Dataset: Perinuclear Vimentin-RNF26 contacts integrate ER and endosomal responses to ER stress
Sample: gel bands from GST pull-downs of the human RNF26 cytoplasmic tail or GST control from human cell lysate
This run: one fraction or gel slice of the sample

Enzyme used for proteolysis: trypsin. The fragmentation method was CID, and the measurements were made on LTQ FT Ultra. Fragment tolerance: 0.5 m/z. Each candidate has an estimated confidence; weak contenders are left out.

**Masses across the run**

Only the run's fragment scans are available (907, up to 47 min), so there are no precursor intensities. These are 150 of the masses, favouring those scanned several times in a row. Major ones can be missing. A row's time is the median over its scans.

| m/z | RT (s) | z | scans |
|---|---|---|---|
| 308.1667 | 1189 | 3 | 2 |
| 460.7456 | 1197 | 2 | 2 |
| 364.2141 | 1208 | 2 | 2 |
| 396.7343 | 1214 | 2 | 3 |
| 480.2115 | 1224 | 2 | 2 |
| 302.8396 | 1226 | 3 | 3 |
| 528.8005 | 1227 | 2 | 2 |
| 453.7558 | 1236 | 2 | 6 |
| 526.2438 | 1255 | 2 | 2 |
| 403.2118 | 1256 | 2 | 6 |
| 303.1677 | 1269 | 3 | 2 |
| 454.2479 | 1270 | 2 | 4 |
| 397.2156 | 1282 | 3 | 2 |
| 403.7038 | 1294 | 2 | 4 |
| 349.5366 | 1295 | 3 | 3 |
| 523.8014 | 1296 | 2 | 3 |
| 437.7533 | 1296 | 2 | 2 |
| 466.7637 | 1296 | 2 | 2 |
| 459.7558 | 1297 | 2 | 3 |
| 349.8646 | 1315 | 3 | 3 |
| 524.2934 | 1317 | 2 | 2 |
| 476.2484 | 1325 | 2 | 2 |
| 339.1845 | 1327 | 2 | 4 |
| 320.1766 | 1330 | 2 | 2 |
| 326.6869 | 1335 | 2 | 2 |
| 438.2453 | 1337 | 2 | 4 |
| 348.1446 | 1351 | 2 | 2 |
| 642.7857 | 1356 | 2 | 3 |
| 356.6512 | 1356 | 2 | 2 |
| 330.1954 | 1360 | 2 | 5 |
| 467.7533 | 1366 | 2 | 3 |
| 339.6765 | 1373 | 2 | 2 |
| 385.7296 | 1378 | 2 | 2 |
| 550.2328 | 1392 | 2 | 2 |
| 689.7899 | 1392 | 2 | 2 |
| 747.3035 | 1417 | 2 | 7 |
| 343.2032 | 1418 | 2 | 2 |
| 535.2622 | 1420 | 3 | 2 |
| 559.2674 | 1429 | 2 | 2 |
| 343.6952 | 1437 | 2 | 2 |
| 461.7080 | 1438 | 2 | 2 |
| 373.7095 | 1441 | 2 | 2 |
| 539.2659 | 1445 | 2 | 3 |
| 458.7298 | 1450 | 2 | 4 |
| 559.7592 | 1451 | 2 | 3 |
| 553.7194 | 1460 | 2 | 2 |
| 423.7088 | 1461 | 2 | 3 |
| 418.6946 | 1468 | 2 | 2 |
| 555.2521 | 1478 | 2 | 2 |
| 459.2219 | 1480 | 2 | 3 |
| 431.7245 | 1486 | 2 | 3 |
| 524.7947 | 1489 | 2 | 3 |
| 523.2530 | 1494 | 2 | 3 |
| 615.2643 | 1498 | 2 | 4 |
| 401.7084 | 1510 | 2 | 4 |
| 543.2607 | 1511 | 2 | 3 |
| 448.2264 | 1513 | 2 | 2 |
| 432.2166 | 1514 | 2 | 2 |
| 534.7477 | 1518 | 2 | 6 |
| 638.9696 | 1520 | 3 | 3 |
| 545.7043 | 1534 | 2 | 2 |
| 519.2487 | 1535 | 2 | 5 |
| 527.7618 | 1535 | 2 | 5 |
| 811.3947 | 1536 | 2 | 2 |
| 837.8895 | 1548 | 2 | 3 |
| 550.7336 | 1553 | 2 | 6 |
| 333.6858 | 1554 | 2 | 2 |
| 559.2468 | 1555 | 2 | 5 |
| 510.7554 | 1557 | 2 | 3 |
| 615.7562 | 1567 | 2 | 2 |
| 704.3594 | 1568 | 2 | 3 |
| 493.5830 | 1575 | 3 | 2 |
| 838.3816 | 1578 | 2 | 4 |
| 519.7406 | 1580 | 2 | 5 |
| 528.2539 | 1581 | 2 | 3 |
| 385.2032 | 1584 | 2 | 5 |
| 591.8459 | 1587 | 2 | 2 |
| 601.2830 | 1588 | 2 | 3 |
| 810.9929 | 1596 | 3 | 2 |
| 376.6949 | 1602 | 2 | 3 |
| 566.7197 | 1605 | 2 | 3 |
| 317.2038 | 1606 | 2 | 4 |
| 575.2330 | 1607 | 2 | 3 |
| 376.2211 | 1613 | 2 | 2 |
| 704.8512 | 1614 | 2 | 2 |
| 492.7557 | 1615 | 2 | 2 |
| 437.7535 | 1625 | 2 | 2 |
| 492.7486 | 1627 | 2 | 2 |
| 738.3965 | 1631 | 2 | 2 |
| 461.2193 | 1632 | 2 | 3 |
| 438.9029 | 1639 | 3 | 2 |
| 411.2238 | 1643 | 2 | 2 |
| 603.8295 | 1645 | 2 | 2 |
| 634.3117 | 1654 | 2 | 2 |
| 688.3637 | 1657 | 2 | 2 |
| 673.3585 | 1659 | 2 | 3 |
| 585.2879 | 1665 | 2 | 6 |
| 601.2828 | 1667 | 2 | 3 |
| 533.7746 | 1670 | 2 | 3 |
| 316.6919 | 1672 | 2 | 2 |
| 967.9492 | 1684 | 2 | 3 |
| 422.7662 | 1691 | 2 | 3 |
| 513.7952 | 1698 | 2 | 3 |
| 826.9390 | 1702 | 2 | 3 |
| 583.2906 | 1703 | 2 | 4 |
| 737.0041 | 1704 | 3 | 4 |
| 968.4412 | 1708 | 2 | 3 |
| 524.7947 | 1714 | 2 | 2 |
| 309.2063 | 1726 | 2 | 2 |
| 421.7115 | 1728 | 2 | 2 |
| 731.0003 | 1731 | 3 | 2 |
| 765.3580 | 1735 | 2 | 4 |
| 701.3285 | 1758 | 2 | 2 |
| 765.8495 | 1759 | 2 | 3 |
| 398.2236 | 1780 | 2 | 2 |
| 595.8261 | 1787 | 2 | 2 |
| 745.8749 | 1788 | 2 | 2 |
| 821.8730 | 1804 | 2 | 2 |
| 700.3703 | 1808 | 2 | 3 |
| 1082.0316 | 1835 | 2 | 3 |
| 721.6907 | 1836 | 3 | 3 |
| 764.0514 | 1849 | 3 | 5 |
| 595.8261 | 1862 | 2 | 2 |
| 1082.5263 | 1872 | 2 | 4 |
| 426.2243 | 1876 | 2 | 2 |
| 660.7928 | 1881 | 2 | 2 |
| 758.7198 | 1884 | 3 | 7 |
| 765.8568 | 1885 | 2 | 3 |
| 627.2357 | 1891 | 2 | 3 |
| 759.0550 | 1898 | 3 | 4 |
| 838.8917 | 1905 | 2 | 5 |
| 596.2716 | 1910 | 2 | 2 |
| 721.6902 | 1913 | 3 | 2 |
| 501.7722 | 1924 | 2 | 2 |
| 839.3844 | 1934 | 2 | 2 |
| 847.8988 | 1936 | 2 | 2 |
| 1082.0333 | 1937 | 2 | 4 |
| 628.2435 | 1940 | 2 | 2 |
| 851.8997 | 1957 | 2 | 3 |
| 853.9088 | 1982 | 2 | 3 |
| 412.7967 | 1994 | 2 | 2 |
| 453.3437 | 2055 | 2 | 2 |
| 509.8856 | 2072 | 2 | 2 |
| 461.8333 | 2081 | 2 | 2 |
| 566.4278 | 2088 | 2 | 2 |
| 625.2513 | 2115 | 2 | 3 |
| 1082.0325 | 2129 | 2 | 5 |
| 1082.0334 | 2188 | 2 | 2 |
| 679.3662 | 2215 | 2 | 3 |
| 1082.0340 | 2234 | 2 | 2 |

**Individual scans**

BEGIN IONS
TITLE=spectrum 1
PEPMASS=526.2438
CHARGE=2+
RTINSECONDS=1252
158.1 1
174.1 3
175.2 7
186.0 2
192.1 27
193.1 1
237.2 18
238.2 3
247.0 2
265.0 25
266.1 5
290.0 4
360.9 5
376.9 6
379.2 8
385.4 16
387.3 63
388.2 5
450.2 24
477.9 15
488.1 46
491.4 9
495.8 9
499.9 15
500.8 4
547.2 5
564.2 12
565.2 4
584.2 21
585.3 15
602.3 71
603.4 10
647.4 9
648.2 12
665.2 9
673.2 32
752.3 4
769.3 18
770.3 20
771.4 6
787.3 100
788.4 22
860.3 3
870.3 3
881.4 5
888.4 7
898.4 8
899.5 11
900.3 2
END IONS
Peak labels:
y1+: 175.2
y2+: 290.0
y3+: 387.3
y4+: 488.1
y5+: 602.3
y6+: 673.2
y7+: 787.3
y8+: 888.4
b2+: 265.0
b3+: 379.2
b4+: 450.2
b5+: 564.2
b6+: 665.2
y1-NH3+: 158.1
y5-H2O+: 584.2
y7-H2O+: 769.3
y7-NH3+: 770.3
y7-H2O++: 385.4
y8-H2O+: 870.3
b2-H2O+: 247.0
b5-NH3+: 547.2
b6-NH3+: 648.2
b8-NH3+: 860.3
a2+: 237.2
y3+ isotope: 388.2
b5+ isotope: 565.2
y5+ isotope: 603.4
y7-NH3+ isotope: 771.4
y7+ isotope: 788.4
Possible identities: {"YTNANTPDR": "99%"}
Protein: Chymotrypsinogen A (P00766, Bos taurus), a common contaminant

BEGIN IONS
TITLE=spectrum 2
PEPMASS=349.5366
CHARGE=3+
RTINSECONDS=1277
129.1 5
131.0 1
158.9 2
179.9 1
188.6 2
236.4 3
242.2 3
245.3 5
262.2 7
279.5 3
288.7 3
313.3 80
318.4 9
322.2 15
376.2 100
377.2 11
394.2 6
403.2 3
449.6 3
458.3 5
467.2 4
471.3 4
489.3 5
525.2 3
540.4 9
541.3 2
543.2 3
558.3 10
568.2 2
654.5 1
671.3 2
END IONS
Peak labels:
y2+: 262.2
y3+: 376.2
y3++: 188.6
y4+: 489.3
y5++: 288.7
y8++: 403.2
y9++: 467.2
b2+: 242.2
b6+: 558.3
b7+: 671.3
b6-H2O+: 540.4
y3+ isotope: 377.2
Possible identities: {"LKSAASLNSR": "99%"}
Protein: Serine protease 1 (PRSS1, P00760, Bos taurus), a common contaminant

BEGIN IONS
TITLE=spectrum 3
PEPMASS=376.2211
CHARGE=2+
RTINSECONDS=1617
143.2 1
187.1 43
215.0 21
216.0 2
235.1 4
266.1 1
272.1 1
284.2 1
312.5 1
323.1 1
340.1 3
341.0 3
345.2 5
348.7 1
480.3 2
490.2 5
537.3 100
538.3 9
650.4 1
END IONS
Peak labels:
y5+: 537.3
b2+: 215.0
b3+: 272.1
a2+: 187.1
y5+ isotope: 538.3
Possible identities: {"TLGLYGK": "90%"}
Protein: Glutathione S-transferase P (GSTP1, P09211) (or a close relative)

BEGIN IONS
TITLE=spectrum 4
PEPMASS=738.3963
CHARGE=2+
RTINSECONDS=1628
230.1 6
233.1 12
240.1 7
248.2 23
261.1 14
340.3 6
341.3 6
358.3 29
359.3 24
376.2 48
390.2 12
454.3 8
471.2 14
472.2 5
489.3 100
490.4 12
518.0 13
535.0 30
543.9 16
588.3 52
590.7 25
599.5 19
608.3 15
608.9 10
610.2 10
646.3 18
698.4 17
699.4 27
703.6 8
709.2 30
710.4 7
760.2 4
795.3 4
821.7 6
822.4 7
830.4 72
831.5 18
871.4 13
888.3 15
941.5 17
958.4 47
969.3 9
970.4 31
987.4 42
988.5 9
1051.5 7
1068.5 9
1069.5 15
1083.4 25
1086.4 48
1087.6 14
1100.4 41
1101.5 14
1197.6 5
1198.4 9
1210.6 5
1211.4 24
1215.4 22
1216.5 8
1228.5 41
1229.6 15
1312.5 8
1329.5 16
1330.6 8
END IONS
Peak labels:
y2+: 248.2
y3+: 376.2
y4+: 489.3
y5+: 588.3
y7+: 830.4
y8+: 958.4
y9+: 1086.4
y9++: 543.9
y10+: 1215.4
y10++: 608.3
b2+: 261.1
b3+: 390.2
b4+: 518.0
b5+: 646.3
b6+: 760.2
b7+: 888.3
b8+: 987.4
b9+: 1100.4
b10+: 1228.5
b11+: 1329.5
y2-H2O+: 230.1
y6-H2O+: 698.4
y6-NH3+: 699.4
y8-NH3+: 941.5
y9-H2O+: 1068.5
y9-NH3+: 1069.5
y10-H2O+: 1197.6
y10-NH3+: 1198.4
b7-NH3+: 871.4
b8-H2O+: 969.3
b8-NH3+: 970.4
b9-NH3+: 1083.4
b10-H2O+: 1210.6
b10-NH3+: 1211.4
b11-NH3+: 1312.5
a2+: 233.1
y4+ isotope: 490.4
y7+ isotope: 831.5
b8+ isotope: 988.5
b9+ isotope: 1101.5
y10+ isotope: 1216.5
b10+ isotope: 1229.6
b11+ isotope: 1330.6
Possible identities: {"FLEQQNQVLQTK": "99%"}
Protein: Keratin, type II cytoskeletal 1 (KRT1, P04264) (or a close relative), a common contaminant

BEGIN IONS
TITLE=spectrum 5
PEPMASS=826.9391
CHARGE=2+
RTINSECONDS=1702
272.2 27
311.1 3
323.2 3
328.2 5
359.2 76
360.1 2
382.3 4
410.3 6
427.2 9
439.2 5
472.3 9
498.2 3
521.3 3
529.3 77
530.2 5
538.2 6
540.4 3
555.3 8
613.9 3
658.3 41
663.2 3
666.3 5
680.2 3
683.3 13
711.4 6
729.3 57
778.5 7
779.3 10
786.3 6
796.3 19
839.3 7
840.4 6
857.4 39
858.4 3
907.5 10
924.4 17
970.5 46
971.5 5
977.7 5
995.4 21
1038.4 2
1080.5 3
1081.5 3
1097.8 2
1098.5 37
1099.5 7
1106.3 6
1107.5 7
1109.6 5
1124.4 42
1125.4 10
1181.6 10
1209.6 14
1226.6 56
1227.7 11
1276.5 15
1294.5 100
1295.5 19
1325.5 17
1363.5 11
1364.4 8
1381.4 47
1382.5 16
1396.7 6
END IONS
Peak labels:
y2+: 272.2
y3+: 359.2
y4+: 472.3
y5+: 529.3
y6+: 658.3
y7+: 729.3
y8+: 857.4
y9+: 970.5
y10+: 1098.5
y11+: 1226.6
y11++: 613.9
y12+: 1325.5
y13+: 1396.7
b4+: 328.2
b5+: 427.2
b6+: 555.3
b7+: 683.3
b8+: 796.3
b9+: 924.4
b10+: 995.4
b11+: 1124.4
b12+: 1181.6
b13+: 1294.5
b14+: 1381.4
y7-H2O+: 711.4
y8-H2O+: 839.3
y10-H2O+: 1080.5
y10-NH3+: 1081.5
y11-NH3+: 1209.6
b4-NH3+: 311.1
b5-NH3+: 410.3
b6-NH3+: 538.2
b7-NH3+: 666.3
b8-H2O+: 778.5
b8-NH3+: 779.3
b9-NH3+: 907.5
b11-NH3+: 1107.5
b13-H2O+: 1276.5
b14-H2O+: 1363.5
y3+ isotope: 360.1
y5+ isotope: 530.2
y8+ isotope: 858.4
y9+ isotope: 971.5
y10+ isotope: 1099.5
b11+ isotope: 1125.4
y11+ isotope: 1227.7
b13+ isotope: 1295.5
b14-H2O+ isotope: 1364.4
b14+ isotope: 1382.5
Possible identities: {"GQAAVQQLQAEGLSPR": "99%"}
Protein: Carbonyl reductase [NADPH] 1 (CBR1, P16152) (or a close relative)

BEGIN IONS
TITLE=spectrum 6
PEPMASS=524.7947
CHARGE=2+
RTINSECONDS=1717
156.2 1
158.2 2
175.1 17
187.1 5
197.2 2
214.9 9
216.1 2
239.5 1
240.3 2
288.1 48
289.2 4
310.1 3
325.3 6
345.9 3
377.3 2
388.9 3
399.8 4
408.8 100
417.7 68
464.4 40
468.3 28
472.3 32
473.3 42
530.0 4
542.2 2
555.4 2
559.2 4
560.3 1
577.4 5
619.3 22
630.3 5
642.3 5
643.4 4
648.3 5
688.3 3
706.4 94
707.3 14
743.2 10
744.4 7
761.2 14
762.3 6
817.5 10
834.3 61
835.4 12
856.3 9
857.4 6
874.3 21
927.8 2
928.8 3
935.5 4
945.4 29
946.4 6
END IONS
Peak labels:
y1+: 175.1
y2+: 288.1
y4+: 472.3
y5+: 619.3
y5++: 310.1
y6+: 706.4
y7+: 834.3
y7++: 417.7
y8+: 935.5
y8++: 468.3
b2+: 214.9
b6+: 648.3
b7+: 761.2
b8+: 874.3
y6-H2O+: 688.3
y7-NH3+: 817.5
y7-H2O++: 408.8
b3-H2O+: 325.3
b5-H2O+: 559.2
b6-H2O+: 630.3
b7-H2O+: 743.2
b8-H2O+: 856.3
a2+: 187.1
y6+ isotope: 707.3
b7+ isotope: 762.3
y7+ isotope: 835.4
Possible identities: {"LTQSM[Oxidation]AIIR": "99%"}
Protein: Glutathione S-transferase class-mu 26 kDa isozyme (P08515, Schistosoma japonicum)

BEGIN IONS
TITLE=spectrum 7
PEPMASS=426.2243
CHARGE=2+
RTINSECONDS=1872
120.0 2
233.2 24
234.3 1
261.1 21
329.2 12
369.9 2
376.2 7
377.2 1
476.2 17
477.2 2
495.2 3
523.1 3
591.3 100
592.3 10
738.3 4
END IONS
Peak labels:
y3+: 329.2
y4+: 476.2
y5+: 591.3
y6+: 738.3
b2+: 261.1
b3+: 376.2
b4+: 523.1
a2+: 233.2
a4+: 495.2
imm. F: 120.0
b3+ isotope: 377.2
y4+ isotope: 477.2
y5+ isotope: 592.3
Possible identities: {"LFDFPGR": "99%"}
Protein: Protein RCC2 (RCC2, Q9P258)

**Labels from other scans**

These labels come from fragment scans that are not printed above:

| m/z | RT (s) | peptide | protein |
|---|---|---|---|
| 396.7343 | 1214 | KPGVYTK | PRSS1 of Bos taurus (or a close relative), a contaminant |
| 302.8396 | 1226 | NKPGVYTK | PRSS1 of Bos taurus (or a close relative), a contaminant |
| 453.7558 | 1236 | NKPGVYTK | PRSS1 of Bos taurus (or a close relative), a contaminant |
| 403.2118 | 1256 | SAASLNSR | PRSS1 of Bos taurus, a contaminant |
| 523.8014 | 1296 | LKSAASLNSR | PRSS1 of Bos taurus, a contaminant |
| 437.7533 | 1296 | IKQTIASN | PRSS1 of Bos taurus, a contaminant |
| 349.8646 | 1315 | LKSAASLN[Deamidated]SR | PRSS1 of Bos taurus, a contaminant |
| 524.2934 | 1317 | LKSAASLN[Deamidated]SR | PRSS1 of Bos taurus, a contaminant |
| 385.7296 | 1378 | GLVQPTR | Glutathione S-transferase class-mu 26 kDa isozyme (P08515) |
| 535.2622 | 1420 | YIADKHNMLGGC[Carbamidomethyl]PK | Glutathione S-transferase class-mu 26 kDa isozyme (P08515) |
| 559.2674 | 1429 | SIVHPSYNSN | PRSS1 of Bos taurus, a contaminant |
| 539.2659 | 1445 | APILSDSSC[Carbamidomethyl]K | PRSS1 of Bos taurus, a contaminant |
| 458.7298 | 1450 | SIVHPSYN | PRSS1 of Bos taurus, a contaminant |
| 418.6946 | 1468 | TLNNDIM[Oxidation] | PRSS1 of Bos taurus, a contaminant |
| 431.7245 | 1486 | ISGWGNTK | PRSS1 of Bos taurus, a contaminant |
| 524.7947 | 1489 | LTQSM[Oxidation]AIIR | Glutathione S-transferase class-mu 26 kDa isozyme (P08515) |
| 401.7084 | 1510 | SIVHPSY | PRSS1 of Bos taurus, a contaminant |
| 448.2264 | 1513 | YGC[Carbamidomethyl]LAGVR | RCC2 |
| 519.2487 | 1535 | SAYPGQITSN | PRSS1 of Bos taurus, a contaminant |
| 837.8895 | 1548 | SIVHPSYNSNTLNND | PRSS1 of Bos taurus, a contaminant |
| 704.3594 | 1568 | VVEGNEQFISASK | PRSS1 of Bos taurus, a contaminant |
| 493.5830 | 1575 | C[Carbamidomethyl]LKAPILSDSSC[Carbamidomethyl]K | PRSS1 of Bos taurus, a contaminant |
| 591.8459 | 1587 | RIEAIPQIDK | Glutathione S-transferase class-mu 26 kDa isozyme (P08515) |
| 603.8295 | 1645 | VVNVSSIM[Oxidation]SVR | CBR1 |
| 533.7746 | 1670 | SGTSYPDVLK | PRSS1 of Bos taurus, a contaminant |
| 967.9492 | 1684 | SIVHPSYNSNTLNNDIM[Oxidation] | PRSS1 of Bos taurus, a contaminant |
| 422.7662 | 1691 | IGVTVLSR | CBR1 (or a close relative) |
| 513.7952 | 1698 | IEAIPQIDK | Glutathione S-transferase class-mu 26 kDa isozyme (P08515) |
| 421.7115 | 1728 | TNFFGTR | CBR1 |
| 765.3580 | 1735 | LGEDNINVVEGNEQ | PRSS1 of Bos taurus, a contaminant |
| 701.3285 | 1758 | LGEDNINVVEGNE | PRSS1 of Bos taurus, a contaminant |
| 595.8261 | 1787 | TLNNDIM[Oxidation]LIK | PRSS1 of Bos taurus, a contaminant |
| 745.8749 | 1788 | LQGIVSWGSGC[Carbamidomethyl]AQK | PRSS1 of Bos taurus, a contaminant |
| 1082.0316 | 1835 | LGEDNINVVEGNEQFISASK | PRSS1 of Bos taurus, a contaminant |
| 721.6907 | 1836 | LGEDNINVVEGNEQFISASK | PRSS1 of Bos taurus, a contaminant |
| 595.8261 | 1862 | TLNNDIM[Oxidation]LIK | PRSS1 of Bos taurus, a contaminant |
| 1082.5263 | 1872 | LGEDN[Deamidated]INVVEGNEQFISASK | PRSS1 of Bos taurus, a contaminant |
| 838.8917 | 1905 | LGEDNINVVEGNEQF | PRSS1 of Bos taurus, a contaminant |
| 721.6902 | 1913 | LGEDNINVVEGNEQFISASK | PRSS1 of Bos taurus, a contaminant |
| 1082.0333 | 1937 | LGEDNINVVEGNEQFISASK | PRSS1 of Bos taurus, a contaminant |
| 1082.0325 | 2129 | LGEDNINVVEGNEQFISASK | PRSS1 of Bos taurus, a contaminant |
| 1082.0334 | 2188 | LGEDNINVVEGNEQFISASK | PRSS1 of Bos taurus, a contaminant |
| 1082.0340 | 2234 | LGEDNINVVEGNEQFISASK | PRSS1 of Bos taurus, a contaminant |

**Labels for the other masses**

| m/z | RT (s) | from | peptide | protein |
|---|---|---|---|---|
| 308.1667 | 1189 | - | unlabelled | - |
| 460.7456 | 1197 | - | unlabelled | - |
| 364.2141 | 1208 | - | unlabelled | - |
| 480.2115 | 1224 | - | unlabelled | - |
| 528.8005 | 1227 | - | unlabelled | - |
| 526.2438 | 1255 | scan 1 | YTNANTPDR | Chymotrypsinogen A (P00766) of Bos taurus, a contaminant |
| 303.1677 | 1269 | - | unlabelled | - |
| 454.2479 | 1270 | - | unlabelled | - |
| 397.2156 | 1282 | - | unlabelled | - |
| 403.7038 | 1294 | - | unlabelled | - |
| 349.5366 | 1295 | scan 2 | LKSAASLNSR | PRSS1 of Bos taurus, a contaminant |
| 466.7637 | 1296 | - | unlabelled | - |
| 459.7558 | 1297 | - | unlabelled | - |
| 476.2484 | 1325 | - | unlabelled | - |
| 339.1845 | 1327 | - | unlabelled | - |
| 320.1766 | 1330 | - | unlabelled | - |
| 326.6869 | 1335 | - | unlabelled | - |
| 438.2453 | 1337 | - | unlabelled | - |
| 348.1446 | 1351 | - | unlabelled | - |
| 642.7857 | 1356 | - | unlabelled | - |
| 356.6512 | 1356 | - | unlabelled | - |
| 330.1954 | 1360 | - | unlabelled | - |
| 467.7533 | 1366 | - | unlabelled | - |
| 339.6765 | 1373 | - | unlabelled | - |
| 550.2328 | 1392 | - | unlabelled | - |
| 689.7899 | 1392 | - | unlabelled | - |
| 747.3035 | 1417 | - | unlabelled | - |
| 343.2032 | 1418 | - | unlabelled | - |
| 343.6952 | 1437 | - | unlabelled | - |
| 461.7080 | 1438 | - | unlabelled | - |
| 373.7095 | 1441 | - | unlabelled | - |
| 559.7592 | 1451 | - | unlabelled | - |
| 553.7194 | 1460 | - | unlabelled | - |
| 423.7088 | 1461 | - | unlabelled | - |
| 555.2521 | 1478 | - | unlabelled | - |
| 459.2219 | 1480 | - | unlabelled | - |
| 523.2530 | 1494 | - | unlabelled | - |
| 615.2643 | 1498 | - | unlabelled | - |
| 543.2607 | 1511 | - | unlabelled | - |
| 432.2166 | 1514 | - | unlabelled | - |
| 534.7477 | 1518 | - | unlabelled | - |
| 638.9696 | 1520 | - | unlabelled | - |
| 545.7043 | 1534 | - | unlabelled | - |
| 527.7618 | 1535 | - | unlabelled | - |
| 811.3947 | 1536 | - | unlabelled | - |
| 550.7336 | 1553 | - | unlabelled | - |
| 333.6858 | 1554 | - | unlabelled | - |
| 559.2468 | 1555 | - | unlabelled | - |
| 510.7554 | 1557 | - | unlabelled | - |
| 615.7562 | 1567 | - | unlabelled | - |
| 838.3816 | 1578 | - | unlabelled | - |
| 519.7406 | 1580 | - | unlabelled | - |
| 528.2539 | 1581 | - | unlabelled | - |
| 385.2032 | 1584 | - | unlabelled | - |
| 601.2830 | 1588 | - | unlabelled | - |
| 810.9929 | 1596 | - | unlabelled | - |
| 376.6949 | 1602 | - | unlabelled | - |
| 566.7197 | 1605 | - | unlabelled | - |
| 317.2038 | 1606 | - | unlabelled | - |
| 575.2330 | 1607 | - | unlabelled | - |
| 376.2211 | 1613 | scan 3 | TLGLYGK | GSTP1 (or a close relative) |
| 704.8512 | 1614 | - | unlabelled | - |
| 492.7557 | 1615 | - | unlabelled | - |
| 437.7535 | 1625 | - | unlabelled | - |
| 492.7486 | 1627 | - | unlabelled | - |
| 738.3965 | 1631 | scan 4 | FLEQQNQVLQTK | KRT1 (or a close relative), a contaminant |
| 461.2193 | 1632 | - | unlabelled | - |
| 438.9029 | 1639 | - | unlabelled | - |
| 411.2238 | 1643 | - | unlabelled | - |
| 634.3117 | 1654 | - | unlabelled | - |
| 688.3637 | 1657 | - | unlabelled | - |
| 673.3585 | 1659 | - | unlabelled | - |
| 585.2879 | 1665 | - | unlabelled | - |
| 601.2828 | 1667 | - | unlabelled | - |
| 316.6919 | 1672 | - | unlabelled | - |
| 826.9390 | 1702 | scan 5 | GQAAVQQLQAEGLSPR | CBR1 (or a close relative) |
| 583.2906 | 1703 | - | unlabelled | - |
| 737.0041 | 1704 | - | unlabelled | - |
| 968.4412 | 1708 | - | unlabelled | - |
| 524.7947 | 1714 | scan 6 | LTQSM[Oxidation]AIIR | Glutathione S-transferase class-mu 26 kDa isozyme (P08515) |
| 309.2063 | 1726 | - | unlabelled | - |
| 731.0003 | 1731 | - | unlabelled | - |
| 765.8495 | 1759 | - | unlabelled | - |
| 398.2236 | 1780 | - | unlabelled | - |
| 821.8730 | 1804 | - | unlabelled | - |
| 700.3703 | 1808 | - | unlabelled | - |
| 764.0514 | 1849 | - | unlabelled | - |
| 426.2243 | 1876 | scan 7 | LFDFPGR | RCC2 |
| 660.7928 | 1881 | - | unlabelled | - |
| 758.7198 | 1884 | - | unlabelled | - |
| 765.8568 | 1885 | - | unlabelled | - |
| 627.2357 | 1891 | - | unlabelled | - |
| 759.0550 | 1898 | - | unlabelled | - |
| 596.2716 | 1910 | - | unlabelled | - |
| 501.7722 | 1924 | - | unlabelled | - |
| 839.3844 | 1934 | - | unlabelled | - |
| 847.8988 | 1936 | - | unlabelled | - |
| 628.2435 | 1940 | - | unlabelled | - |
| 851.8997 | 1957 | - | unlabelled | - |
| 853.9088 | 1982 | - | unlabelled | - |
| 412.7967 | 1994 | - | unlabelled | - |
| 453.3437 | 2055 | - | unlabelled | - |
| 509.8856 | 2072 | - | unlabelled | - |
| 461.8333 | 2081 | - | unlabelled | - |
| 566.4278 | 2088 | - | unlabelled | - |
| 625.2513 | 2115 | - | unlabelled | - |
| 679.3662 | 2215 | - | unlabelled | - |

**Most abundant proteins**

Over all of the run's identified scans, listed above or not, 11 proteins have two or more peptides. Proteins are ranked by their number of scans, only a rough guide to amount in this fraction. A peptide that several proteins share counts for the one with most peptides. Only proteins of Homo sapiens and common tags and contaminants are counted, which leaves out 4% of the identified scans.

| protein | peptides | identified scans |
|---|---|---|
| Serine protease 1 (PRSS1, P00760, Bos taurus), a common contaminant | 52 | 183 |
| Glutathione S-transferase class-mu 26 kDa isozyme (P08515, Schistosoma japonicum) | 15 | 32 |
| Protein RCC2 (RCC2, Q9P258) | 18 | 20 |
| Carbonyl reductase [NADPH] 1 (CBR1, P16152) | 12 | 20 |
| Keratin, type II cytoskeletal 1 (KRT1, P04264), a common contaminant | 6 | 8 |
| Glutathione S-transferase P (GSTP1, P09211) | 3 | 4 |
| Keratin, type I cytoskeletal 9 (KRT9, P35527), a common contaminant | 3 | 3 |
| Keratin, type I cytoskeletal 10 (KRT10, P13645), a common contaminant | 3 | 3 |
| Chymotrypsinogen A (P00766, Bos taurus), a common contaminant | 2 | 3 |
| Heterogeneous nuclear ribonucleoprotein K (HNRNPK, P61978) | 2 | 2 |
| E3 ubiquitin-protein ligase RNF26 (RNF26, Q9BY78) | 2 | 2 |